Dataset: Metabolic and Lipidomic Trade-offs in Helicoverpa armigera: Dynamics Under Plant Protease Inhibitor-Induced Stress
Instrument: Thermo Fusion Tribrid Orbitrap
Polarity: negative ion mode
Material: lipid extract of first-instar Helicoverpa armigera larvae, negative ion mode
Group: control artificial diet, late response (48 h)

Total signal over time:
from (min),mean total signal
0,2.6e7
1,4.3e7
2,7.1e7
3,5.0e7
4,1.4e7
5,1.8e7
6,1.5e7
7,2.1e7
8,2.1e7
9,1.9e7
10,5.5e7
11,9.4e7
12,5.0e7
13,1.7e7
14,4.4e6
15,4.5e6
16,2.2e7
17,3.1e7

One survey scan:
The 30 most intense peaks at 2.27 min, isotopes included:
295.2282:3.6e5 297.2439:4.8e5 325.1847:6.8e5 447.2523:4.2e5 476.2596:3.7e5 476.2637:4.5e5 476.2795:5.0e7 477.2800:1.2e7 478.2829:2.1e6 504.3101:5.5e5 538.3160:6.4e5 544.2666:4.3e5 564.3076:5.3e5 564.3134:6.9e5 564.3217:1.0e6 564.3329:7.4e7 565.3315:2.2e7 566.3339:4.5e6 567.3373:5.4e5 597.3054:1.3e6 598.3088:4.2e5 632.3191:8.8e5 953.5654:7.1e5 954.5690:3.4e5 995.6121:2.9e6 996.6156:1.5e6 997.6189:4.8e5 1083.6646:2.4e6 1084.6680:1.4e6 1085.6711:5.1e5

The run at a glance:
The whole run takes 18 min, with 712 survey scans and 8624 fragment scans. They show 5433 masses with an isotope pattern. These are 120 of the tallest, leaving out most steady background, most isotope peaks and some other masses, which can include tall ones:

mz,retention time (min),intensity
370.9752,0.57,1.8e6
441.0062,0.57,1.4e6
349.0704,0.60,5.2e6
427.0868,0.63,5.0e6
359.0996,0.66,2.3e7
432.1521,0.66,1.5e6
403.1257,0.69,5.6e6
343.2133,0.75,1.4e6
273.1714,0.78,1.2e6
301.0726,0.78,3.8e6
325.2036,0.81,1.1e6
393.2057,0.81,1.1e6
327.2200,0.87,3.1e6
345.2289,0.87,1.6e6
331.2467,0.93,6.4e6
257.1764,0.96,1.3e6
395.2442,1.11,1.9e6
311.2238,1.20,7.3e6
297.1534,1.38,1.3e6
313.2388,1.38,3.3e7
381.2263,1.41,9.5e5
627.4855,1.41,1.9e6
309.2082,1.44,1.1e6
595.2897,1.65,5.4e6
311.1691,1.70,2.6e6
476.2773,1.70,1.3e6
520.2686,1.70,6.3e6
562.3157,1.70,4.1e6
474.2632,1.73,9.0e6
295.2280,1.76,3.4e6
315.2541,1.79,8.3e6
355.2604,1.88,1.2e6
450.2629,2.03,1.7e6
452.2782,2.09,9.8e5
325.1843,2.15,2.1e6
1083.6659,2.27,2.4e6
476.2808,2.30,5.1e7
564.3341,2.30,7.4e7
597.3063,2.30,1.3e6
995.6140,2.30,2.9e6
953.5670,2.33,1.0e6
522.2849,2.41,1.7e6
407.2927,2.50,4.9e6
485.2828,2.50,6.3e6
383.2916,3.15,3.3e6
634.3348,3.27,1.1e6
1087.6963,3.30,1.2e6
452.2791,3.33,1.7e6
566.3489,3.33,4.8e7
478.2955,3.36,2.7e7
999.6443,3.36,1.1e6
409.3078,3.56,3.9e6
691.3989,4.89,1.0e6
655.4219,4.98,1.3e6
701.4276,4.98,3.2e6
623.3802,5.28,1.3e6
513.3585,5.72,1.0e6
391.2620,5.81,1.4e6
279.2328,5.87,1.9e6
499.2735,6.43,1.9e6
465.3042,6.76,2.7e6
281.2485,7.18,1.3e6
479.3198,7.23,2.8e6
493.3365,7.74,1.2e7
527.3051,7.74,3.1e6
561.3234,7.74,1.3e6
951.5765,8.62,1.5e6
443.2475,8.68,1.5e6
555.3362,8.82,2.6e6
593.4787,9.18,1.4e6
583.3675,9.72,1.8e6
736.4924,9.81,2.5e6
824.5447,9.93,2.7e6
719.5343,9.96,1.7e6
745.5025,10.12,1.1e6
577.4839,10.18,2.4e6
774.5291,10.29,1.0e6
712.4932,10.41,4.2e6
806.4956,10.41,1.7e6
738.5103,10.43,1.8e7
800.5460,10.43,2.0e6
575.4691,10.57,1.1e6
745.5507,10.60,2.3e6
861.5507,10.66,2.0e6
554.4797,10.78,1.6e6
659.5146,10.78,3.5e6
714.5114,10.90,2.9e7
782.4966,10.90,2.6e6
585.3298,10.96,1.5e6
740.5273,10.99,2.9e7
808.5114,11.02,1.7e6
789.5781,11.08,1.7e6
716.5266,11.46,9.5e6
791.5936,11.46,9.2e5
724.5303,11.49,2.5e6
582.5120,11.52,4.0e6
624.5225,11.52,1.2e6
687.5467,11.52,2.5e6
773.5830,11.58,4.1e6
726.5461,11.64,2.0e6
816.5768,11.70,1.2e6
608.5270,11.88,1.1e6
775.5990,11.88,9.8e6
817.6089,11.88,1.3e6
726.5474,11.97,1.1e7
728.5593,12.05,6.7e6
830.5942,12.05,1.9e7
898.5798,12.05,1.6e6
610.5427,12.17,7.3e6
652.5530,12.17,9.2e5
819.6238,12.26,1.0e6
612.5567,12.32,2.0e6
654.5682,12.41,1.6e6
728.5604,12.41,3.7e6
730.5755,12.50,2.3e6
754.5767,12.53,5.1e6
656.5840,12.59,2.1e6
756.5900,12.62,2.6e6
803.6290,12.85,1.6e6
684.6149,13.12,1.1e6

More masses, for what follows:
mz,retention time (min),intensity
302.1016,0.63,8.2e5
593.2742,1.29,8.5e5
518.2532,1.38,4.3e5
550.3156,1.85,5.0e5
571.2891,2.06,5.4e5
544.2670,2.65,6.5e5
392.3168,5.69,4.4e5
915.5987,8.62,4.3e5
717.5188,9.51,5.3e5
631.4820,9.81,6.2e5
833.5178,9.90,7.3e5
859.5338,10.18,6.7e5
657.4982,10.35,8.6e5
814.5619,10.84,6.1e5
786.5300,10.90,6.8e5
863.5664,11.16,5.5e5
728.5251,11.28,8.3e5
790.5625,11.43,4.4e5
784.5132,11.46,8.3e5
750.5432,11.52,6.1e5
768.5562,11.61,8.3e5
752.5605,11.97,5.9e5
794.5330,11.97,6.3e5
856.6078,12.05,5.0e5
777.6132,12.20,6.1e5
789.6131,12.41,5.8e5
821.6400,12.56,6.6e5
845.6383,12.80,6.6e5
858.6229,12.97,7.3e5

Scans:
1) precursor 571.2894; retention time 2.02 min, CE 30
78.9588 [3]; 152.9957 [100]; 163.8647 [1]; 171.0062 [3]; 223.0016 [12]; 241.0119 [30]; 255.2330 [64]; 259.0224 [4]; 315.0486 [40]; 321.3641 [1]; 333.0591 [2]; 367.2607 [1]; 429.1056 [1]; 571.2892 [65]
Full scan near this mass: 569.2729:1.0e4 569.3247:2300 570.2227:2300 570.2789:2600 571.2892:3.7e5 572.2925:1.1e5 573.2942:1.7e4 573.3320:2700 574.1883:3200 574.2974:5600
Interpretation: [M-H]- of LPI 16:0, C25H49O12P (rule-based lipid annotation). Branching and the place of the chain on the backbone are not determined.
Fragment ions: 571.2892: C25H48O12P- (precursor) | 315.0486: C9H16O10P- | 255.2330: C16H31O2- | 241.0119: C6H10O8P- | 223.0016: C6H8O7P- | 152.9957: C3H6O5P-

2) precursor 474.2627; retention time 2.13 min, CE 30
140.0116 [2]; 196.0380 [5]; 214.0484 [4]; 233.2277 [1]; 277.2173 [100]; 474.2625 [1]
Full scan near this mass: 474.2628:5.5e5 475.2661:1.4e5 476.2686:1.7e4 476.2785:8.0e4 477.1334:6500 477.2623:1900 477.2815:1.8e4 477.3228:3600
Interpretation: LPE 18:3, C23H42NO7P, [M-H]-; lysophosphatidylethanolamine by its class-specific fragments. The chain is known only by its carbons and double bonds.
Fragment ions: 474.2625: C23H41NO7P- (precursor) | 277.2173: C18H29O2- | 196.0380: C5H11NO5P-

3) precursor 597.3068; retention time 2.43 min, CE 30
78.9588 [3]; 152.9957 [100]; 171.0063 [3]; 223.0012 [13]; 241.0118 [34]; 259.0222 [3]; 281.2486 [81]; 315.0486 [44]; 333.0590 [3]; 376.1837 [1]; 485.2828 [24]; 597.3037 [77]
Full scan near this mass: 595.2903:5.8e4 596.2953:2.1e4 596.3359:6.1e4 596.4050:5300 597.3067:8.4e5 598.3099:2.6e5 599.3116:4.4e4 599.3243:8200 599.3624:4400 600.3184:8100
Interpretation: [M-H]- of LPI 18:1, C27H51O12P (rule-based lipid annotation). Double-bond position and branching are not determined.
Fragment ions: 597.3037: C27H50O12P- (precursor) | 315.0486: C9H16O10P- | 281.2486: C18H33O2- | 241.0118: C6H10O8P- | 223.0012: C6H8O7P- | 152.9957: C3H6O5P-

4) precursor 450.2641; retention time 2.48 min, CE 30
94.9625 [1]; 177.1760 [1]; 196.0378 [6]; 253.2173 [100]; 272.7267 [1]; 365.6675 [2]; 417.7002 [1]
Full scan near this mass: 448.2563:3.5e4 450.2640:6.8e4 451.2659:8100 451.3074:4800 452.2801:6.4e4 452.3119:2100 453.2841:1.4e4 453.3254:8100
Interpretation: [M-H]- of LPE 16:1, C21H42NO7P (rule-based lipid annotation). The chain is known only by its carbons and double bonds.
Fragment ions: 253.2173: C16H29O2- | 196.0378: C5H11NO5P-

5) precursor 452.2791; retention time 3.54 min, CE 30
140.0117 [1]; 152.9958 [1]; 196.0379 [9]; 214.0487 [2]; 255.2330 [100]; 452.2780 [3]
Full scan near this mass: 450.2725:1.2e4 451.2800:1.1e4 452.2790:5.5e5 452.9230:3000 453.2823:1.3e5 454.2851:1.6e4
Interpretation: Level 3: LPE 16:0 | C21H44NO7P | [M-H]-.
Fragment ions: 452.2780: C21H43NO7P- (precursor) | 255.2330: C16H31O2- | 196.0379: C5H11NO5P-

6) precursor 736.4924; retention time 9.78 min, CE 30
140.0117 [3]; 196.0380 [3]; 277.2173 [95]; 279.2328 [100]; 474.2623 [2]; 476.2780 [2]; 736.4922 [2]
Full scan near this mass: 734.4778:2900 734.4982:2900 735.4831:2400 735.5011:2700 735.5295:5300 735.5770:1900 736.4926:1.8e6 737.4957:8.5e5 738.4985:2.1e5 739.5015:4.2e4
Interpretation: The fragments point to phosphatidylethanolamine: PE 18:2_18:3, C41H72NO8P, [M-H]-. Chain lengths come from the fragments; sn-positions and double-bond positions are open.
Fragment ions: 736.4922: C41H71NO8P- (precursor) | 279.2328: C18H31O2- | 277.2173: C18H29O2-

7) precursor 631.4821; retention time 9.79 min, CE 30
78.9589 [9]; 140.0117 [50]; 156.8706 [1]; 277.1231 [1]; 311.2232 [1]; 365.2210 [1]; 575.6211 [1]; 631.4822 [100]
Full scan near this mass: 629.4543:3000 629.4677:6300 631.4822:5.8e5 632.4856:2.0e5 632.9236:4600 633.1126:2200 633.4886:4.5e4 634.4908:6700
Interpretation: [M-H]- of PE-Cer 32:1;O2, C34H69N2O6P. Estimated probability 0.93.
Fragment ions: 631.4822: C34H68N2O6P- (precursor) | 140.0117: C2H7NO4P- | 78.9589: O3P-

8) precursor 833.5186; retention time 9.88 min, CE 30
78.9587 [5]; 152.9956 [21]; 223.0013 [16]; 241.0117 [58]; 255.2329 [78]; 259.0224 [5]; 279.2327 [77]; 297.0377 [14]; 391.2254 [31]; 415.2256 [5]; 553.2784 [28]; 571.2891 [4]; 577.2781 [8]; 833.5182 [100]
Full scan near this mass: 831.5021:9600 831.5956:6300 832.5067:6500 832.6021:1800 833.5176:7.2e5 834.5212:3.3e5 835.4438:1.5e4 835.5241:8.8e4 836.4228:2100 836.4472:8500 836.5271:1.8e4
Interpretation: Fragments are those of a phosphatidylinositol. Mass fits PI 16:0_18:2, C43H79O13P, as [M-H]-. Chain lengths come from the fragments; sn-positions and double-bond positions are open.
Fragment ions: 833.5182: C43H78O13P- (precursor) | 577.2781: C27H46O11P- | 571.2891: C25H48O12P- | 553.2784: C25H46O11P- | 297.0377: C9H14O9P- | 279.2327: C18H31O2- | 259.0224: C6H12O9P- | 255.2329: C16H31O2- | 241.0117: C6H10O8P- | 223.0013: C6H8O7P- | 152.9956: C3H6O5P- | 78.9587: O3P-

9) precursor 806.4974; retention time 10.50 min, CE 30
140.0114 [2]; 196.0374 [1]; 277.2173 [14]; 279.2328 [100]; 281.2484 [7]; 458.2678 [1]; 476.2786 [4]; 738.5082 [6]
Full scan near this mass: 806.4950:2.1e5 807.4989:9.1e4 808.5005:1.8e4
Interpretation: [M-H+HCOONa]- of PE 36:4, C41H74NO8P. This ion alone may not settle the call. Estimated probability 0.91.
Fragment ions: 281.2484: C18H33O2- | 279.2328: C18H31O2- | 277.2173: C18H29O2-

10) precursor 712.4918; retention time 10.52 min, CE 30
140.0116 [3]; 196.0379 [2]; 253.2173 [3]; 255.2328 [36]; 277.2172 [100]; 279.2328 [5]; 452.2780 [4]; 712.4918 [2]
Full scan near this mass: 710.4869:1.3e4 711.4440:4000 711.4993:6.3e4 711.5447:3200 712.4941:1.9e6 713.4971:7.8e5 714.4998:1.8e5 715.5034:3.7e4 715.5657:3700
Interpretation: [M-H]- of PE 16:0_18:3, C39H72NO8P (rule-based lipid annotation).
Fragment ions: 712.4918: C39H71NO8P- (precursor) | 279.2328: C18H31O2- | 277.2172: C18H29O2- | 255.2328: C16H31O2-

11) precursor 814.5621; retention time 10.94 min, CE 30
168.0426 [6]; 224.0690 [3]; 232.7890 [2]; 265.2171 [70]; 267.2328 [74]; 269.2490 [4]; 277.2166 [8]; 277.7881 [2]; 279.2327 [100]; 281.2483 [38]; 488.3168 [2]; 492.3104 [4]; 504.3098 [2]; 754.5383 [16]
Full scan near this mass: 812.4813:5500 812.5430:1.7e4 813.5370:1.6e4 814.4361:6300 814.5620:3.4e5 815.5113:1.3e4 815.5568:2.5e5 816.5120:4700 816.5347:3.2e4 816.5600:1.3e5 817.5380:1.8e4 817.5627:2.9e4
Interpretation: phosphatidylcholine; PC 35:3; C43H80NO8P; [M+HCOO]-.
Fragment ions: 754.5383: C42H77NO8P- | 281.2483: C18H33O2- | 279.2327: C18H31O2- | 277.2166: C18H29O2- | 269.2490: C17H33O2- | 267.2328: C17H31O2- | 265.2171: C17H29O2- | 168.0426: C4H11NO4P-

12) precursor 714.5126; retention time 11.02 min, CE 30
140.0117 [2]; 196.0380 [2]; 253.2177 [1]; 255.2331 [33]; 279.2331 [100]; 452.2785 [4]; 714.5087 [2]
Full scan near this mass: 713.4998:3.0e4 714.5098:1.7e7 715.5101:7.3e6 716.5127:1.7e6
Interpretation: PE 16:0_18:2, C39H74NO8P, [M-H]-; phosphatidylethanolamine by its class-specific fragments. Double-bond positions are not determined.
Fragment ions: 714.5087: C39H73NO8P- (precursor) | 279.2331: C18H31O2- | 255.2331: C16H31O2-

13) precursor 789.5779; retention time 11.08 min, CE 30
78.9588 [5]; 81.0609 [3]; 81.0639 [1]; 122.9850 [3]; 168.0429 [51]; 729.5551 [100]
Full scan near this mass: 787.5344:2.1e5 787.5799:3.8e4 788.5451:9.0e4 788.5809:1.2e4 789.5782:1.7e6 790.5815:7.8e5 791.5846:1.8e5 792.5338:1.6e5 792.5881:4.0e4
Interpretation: Probably SM 36:2;O3, C41H81N2O7P, as [M+HCOO]-. Estimated probability 0.83.
Fragment ions: 729.5551: C40H78N2O7P- | 168.0429: C4H11NO4P- | 78.9588: O3P-

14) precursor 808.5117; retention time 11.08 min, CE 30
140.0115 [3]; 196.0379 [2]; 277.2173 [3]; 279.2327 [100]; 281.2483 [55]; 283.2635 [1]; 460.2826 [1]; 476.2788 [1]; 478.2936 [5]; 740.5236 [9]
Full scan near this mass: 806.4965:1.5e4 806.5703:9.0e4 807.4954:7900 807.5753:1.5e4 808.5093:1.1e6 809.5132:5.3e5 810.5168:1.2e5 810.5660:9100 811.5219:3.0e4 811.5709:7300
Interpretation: [M-H+HCOONa]- of PE 36:3, C41H76NO8P. This ion alone may not settle the call. Estimated probability 0.91.
Fragment ions: 281.2483: C18H33O2- | 279.2327: C18H31O2-

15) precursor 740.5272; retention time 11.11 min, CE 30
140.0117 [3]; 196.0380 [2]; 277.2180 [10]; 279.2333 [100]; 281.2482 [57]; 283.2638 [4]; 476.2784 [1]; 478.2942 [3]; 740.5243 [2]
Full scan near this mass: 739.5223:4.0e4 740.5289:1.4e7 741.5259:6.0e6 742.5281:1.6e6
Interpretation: Level 3: PE 18:1_18:2 | C41H76NO8P | [M-H]-. Double-bond positions are not determined.
Fragment ions: 740.5243: C41H75NO8P- (precursor) | 281.2482: C18H33O2- | 279.2333: C18H31O2- | 277.2180: C18H29O2-

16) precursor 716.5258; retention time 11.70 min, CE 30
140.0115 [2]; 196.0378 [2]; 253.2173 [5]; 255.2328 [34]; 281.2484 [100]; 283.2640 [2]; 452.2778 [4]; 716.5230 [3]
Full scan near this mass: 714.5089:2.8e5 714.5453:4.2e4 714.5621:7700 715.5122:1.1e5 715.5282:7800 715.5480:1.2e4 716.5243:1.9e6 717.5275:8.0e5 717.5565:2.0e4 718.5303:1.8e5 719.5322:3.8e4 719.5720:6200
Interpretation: Level 3: PE 16:0_18:1 | C39H76NO8P | [M-H]-. Double-bond positions are not determined.
Fragment ions: 716.5230: C39H75NO8P- (precursor) | 281.2484: C18H33O2- | 255.2328: C16H31O2- | 253.2173: C16H29O2-

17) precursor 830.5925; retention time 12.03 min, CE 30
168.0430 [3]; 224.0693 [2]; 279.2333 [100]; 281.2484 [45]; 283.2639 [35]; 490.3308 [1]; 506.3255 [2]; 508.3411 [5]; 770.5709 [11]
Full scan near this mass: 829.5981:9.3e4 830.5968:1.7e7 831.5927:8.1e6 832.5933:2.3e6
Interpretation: PC 36:2, C44H84NO8P, [M+HCOO]-; phosphatidylcholine by its class-specific fragments. Only the total of carbons and double bonds is known.
Fragment ions: 770.5709: C43H81NO8P- | 508.3411: C25H51NO7P- | 283.2639: C18H35O2- | 281.2484: C18H33O2- | 279.2333: C18H31O2-

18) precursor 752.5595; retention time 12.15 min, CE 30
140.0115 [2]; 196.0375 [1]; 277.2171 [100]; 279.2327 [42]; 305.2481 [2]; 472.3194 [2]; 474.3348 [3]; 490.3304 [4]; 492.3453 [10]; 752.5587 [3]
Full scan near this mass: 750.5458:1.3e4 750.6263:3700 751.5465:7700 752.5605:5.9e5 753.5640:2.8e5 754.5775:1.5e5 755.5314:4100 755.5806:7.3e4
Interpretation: A weak lead: PE O-38:4, C43H80NO7P, [M-H]-. Estimated probability 0.61.
Fragment ions: 752.5587: C43H79NO7P- (precursor) | 492.3453: C25H51NO6P- | 279.2327: C18H31O2- | 277.2171: C18H29O2-

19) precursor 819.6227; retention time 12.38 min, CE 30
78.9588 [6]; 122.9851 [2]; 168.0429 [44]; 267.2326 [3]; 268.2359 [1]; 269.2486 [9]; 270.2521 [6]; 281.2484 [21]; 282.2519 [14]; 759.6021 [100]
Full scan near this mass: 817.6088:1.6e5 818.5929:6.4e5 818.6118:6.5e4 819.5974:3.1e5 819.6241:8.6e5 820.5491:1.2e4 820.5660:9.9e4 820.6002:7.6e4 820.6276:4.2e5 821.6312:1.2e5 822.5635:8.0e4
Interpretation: A weak lead: SM 38:1;O3, C43H87N2O7P, [M+HCOO]-. Estimated probability 0.61.
Fragment ions: 759.6021: C42H84N2O7P- | 281.2484: C18H33O2- | 269.2486: C17H33O2- | 168.0429: C4H11NO4P- | 78.9588: O3P-

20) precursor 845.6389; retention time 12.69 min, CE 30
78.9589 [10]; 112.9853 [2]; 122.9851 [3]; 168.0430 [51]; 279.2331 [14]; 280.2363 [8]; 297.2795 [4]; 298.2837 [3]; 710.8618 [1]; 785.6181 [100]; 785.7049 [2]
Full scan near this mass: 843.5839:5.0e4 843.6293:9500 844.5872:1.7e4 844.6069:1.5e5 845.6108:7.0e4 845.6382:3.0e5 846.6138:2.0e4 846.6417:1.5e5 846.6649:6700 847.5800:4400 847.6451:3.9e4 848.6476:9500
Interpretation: A weak lead: SM 40:2;O3, C45H89N2O7P, [M+HCOO]-. Estimated probability 0.83.
Fragment ions: 785.6181: C44H86N2O7P- | 279.2331: C18H31O2- | 168.0430: C4H11NO4P- | 78.9589: O3P-

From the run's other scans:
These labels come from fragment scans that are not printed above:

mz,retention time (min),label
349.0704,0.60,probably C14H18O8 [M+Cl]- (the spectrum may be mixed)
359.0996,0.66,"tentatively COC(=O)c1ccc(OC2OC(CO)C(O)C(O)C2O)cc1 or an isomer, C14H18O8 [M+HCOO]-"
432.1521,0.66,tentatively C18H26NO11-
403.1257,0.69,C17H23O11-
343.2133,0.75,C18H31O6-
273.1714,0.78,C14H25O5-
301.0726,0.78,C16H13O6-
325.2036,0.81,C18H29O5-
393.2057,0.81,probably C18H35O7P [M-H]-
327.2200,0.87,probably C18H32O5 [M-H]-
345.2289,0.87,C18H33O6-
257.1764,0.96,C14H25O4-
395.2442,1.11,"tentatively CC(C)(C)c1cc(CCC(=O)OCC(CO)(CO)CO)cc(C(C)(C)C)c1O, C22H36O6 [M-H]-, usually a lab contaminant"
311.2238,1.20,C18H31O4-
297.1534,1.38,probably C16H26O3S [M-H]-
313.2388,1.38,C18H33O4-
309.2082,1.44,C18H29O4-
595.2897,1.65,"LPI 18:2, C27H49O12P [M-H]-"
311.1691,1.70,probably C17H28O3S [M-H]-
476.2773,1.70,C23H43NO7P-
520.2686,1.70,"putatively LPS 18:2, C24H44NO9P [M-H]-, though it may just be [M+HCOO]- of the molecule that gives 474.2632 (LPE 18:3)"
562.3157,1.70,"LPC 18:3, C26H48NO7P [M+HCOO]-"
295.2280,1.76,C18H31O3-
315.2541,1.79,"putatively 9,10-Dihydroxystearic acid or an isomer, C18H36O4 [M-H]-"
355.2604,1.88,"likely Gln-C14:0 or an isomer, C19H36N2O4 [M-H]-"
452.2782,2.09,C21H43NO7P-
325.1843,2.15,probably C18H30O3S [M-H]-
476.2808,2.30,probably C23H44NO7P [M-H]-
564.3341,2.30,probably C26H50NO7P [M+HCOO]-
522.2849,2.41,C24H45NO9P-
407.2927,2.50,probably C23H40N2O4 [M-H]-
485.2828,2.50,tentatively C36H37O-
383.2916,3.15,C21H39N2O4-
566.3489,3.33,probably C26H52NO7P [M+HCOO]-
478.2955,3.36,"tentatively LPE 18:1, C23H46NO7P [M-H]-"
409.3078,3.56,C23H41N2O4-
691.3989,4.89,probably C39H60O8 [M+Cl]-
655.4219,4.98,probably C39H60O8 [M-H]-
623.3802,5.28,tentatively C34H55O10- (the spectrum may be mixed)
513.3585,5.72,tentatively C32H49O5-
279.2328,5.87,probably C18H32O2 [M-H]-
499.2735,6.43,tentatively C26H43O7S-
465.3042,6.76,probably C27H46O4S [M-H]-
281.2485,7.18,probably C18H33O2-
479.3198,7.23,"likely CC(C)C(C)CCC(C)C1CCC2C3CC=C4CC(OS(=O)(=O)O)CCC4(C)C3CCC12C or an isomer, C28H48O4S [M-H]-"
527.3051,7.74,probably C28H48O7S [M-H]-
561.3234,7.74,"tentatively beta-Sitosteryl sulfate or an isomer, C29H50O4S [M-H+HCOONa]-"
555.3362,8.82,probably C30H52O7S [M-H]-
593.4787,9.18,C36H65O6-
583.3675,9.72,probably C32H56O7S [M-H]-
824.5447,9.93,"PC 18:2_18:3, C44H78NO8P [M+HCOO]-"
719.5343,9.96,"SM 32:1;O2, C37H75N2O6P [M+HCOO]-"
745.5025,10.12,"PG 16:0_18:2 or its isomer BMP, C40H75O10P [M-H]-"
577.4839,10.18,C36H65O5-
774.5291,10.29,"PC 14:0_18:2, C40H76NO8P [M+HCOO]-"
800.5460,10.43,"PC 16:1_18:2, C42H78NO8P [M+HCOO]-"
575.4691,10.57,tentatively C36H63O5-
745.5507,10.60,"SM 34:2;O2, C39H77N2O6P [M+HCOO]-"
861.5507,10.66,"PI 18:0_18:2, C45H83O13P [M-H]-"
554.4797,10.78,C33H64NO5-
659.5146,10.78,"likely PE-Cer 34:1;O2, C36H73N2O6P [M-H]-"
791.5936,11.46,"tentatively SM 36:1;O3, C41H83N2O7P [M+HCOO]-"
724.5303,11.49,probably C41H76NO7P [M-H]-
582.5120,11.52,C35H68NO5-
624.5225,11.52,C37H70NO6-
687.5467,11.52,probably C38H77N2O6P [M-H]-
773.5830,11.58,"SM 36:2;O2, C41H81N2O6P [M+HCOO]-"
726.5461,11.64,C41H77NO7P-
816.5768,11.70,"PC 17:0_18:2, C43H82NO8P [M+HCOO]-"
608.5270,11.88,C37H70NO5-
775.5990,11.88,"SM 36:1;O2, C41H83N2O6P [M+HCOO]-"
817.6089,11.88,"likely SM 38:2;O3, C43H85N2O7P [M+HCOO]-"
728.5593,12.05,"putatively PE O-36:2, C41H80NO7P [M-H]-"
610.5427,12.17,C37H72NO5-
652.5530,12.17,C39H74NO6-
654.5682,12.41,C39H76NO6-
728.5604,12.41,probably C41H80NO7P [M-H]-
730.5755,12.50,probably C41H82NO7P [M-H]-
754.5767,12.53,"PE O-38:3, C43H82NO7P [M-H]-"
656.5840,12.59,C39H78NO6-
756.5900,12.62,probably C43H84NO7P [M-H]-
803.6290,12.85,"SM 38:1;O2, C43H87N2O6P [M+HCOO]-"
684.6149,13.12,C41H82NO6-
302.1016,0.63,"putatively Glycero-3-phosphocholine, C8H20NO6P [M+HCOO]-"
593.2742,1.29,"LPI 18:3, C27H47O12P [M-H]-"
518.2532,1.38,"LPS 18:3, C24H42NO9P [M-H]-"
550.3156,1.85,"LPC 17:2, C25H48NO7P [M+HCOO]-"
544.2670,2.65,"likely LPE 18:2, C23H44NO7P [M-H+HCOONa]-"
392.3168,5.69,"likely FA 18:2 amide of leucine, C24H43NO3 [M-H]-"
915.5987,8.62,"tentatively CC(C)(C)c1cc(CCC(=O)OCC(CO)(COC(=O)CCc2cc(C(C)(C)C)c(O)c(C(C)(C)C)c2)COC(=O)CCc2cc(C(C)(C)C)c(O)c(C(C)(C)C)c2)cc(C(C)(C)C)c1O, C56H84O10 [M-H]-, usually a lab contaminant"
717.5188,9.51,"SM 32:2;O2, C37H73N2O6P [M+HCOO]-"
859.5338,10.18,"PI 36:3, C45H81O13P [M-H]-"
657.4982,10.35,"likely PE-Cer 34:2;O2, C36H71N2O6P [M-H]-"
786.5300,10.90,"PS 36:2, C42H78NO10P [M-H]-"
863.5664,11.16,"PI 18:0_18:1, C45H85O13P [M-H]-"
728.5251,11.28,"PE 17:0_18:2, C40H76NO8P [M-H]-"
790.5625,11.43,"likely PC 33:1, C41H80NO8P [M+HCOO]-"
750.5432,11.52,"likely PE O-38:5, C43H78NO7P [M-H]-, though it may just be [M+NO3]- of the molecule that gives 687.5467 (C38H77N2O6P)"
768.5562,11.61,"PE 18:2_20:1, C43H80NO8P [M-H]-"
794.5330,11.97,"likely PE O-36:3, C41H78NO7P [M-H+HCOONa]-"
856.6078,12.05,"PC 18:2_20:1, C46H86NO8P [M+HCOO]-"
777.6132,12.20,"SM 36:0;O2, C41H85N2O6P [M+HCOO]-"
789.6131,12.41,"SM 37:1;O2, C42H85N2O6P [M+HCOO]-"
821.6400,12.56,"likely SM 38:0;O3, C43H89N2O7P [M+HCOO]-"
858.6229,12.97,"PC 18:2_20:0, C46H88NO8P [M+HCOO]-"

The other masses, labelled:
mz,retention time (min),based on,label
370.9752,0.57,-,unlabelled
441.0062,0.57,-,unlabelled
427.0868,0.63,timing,probably [M+HCOO+HCOONa]- of the molecule that gives 359.0996 (tentatively COC(=O)c1ccc(OC2OC(CO)C(O)C(O)C2O)cc1 or an isomer)
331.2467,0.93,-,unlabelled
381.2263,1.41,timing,probably [M-H+HCOONa]- of the molecule that gives 313.2388 (C18H34O4)
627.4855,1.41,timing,probably [2M-H]- of the molecule that gives 313.2388 (C18H34O4)
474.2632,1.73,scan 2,"LPE 18:3, C23H42NO7P [M-H]-"
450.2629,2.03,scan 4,"LPE 16:1, C21H42NO7P [M-H]-"
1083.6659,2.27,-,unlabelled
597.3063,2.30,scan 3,"LPI 18:1, C27H51O12P [M-H]-"
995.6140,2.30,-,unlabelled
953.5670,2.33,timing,probably [2M-H]- of the molecule that gives 476.2808 (C23H44NO7P)
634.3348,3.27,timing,probably [M+HCOO+HCOONa]- of the molecule that gives 566.3489 (C26H52NO7P)
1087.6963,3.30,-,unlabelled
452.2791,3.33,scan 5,"LPE 16:0, C21H44NO7P [M-H]-"
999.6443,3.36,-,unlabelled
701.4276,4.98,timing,probably [M+HCOO]- of the molecule that gives 655.4219 (C39H60O8)
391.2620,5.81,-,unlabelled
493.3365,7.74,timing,probably [M-H]- of the molecule that gives 561.3234 (tentatively beta-Sitosteryl sulfate or an isomer)
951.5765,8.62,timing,"probably [M+Cl]- of the molecule that gives 915.5987 (C56H84O10), usually a lab contaminant"
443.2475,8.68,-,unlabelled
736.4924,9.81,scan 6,"PE 18:2_18:3, C41H72NO8P [M-H]-"
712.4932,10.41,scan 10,"PE 16:0_18:3, C39H72NO8P [M-H]-"
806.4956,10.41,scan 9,"likely PE 36:4, C41H74NO8P [M-H+HCOONa]-"
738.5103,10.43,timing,probably [M-H]- of the molecule that gives 806.4956 (likely PE 36:4)
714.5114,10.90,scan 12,"PE 16:0_18:2, C39H74NO8P [M-H]-"
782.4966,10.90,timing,probably [M-H+HCOONa]- of the molecule that gives 714.5114 (PE 16:0_18:2)
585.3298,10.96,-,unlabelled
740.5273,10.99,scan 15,"PE 18:1_18:2, C41H76NO8P [M-H]-"
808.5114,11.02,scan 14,"likely PE 36:3, C41H76NO8P [M-H+HCOONa]-"
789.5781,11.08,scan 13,"likely SM 36:2;O3, C41H81N2O7P [M+HCOO]-"
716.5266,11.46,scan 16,"PE 16:0_18:1, C39H76NO8P [M-H]-"
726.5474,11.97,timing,probably [M-H]- of the molecule that gives 794.5330 (likely PE O-36:3)
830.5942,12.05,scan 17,"PC 36:2, C44H84NO8P [M+HCOO]-"
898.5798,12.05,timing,probably [M+HCOO+HCOONa]- of the molecule that gives 830.5942 (PC 36:2)
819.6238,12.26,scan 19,"tentatively SM 38:1;O3, C43H87N2O7P [M+HCOO]-"
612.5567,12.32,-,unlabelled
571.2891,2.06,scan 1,"LPI 16:0, C25H49O12P [M-H]-"
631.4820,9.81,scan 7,"PE-Cer 32:1;O2, C34H69N2O6P [M-H]-"
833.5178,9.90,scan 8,"PI 16:0_18:2, C43H79O13P [M-H]-"
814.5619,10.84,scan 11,"PC 35:3, C43H80NO8P [M+HCOO]-"
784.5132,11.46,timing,probably [M-H+HCOONa]- of the molecule that gives 716.5266 (PE 16:0_18:1)
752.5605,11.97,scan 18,"tentatively PE O-38:4, C43H80NO7P [M-H]-"
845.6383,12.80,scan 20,"tentatively SM 40:2;O3, C45H89N2O7P [M+HCOO]-"

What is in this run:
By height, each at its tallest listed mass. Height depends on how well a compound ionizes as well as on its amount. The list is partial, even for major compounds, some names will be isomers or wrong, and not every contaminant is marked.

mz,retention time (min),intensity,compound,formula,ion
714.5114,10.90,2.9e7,PE 16:0_18:2,C39H74NO8P,[M-H]-
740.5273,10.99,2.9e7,PE 18:1_18:2,C41H76NO8P,[M-H]-
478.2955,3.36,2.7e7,tentatively LPE 18:1,C23H46NO7P,[M-H]-
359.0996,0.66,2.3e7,tentatively COC(=O)c1ccc(OC2OC(CO)C(O)C(O)C2O)cc1 or an isomer,C14H18O8,[M+HCOO]-
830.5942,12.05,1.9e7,PC 36:2,C44H84NO8P,[M+HCOO]-
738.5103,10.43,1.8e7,likely PE 36:4,C41H74NO8P,probably [M-H]-
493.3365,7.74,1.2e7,tentatively beta-Sitosteryl sulfate or an isomer,C29H50O4S,probably [M-H]-
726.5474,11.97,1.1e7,likely PE O-36:3,C41H78NO7P,probably [M-H]-
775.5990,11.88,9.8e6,SM 36:1;O2,C41H83N2O6P,[M+HCOO]-
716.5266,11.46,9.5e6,PE 16:0_18:1,C39H76NO8P,[M-H]-
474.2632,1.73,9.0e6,LPE 18:3,C23H42NO7P,[M-H]-
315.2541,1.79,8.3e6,"putatively 9,10-Dihydroxystearic acid or an isomer",C18H36O4,[M-H]-
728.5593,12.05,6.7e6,putatively PE O-36:2,C41H80NO7P,[M-H]-
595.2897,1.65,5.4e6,LPI 18:2,C27H49O12P,[M-H]-
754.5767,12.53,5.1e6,PE O-38:3,C43H82NO7P,[M-H]-
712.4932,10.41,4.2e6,PE 16:0_18:3,C39H72NO8P,[M-H]-
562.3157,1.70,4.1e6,LPC 18:3,C26H48NO7P,[M+HCOO]-
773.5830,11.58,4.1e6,SM 36:2;O2,C41H81N2O6P,[M+HCOO]-
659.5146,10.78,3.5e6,likely PE-Cer 34:1;O2,C36H73N2O6P,[M-H]-
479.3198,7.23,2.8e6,likely CC(C)C(C)CCC(C)C1CCC2C3CC=C4CC(OS(=O)(=O)O)CCC4(C)C3CCC12C or an isomer,C28H48O4S,[M-H]-
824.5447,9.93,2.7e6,PC 18:2_18:3,C44H78NO8P,[M+HCOO]-
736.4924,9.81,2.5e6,PE 18:2_18:3,C41H72NO8P,[M-H]-
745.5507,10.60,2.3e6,SM 34:2;O2,C39H77N2O6P,[M+HCOO]-
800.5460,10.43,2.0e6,PC 16:1_18:2,C42H78NO8P,[M+HCOO]-
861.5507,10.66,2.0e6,PI 18:0_18:2,C45H83O13P,[M-H]-
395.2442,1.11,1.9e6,"tentatively CC(C)(C)c1cc(CCC(=O)OCC(CO)(CO)CO)cc(C(C)(C)C)c1O, usually a lab contaminant",C22H36O6,[M-H]-
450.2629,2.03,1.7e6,LPE 16:1,C21H42NO7P,[M-H]-
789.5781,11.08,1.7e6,likely SM 36:2;O3,C41H81N2O7P,[M+HCOO]-
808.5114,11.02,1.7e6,likely PE 36:3,C41H76NO8P,[M-H+HCOONa]-
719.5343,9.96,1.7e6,SM 32:1;O2,C37H75N2O6P,[M+HCOO]-
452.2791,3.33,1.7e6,LPE 16:0,C21H44NO7P,[M-H]-
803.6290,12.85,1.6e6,SM 38:1;O2,C43H87N2O6P,[M+HCOO]-
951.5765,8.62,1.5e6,"tentatively CC(C)(C)c1cc(CCC(=O)OCC(CO)(COC(=O)CCc2cc(C(C)(C)C)c(O)c(C(C)(C)C)c2)COC(=O)CCc2cc(C(C)(C)C)c(O)c(C(C)(C)C)c2)cc(C(C)(C)C)c1O, usually a lab contaminant",C56H84O10,probably [M+Cl]-
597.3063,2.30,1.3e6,LPI 18:1,C27H51O12P,[M-H]-
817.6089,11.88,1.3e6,likely SM 38:2;O3,C43H85N2O7P,[M+HCOO]-
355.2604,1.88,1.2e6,likely Gln-C14:0 or an isomer,C19H36N2O4,[M-H]-
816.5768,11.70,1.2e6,PC 17:0_18:2,C43H82NO8P,[M+HCOO]-
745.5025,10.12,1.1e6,PG 16:0_18:2 or its isomer BMP,C40H75O10P,[M-H]-
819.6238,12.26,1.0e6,tentatively SM 38:1;O3,C43H87N2O7P,[M+HCOO]-
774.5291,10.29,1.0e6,PC 14:0_18:2,C40H76NO8P,[M+HCOO]-
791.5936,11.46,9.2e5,tentatively SM 36:1;O3,C41H83N2O7P,[M+HCOO]-
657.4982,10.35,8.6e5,likely PE-Cer 34:2;O2,C36H71N2O6P,[M-H]-
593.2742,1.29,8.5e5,LPI 18:3,C27H47O12P,[M-H]-
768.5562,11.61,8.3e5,PE 18:2_20:1,C43H80NO8P,[M-H]-
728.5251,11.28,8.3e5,PE 17:0_18:2,C40H76NO8P,[M-H]-
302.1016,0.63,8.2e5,putatively Glycero-3-phosphocholine,C8H20NO6P,[M+HCOO]-
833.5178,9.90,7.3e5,PI 16:0_18:2,C43H79O13P,[M-H]-
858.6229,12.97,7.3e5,PC 18:2_20:0,C46H88NO8P,[M+HCOO]-
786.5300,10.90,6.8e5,PS 36:2,C42H78NO10P,[M-H]-
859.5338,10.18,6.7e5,PI 36:3,C45H81O13P,[M-H]-
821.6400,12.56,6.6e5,likely SM 38:0;O3,C43H89N2O7P,[M+HCOO]-
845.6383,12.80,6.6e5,tentatively SM 40:2;O3,C45H89N2O7P,[M+HCOO]-
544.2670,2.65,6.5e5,likely LPE 18:2,C23H44NO7P,[M-H+HCOONa]-
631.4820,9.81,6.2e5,PE-Cer 32:1;O2,C34H69N2O6P,[M-H]-
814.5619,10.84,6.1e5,PC 35:3,C43H80NO8P,[M+HCOO]-
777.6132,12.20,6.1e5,SM 36:0;O2,C41H85N2O6P,[M+HCOO]-
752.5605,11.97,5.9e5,tentatively PE O-38:4,C43H80NO7P,[M-H]-
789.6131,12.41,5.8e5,SM 37:1;O2,C42H85N2O6P,[M+HCOO]-
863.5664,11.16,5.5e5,PI 18:0_18:1,C45H85O13P,[M-H]-
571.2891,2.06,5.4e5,LPI 16:0,C25H49O12P,[M-H]-
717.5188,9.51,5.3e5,SM 32:2;O2,C37H73N2O6P,[M+HCOO]-
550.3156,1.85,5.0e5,LPC 17:2,C25H48NO7P,[M+HCOO]-
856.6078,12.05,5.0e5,PC 18:2_20:1,C46H86NO8P,[M+HCOO]-
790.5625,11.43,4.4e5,likely PC 33:1,C41H80NO8P,[M+HCOO]-
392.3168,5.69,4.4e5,likely FA 18:2 amide of leucine,C24H43NO3,[M-H]-
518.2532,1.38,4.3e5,LPS 18:3,C24H42NO9P,[M-H]-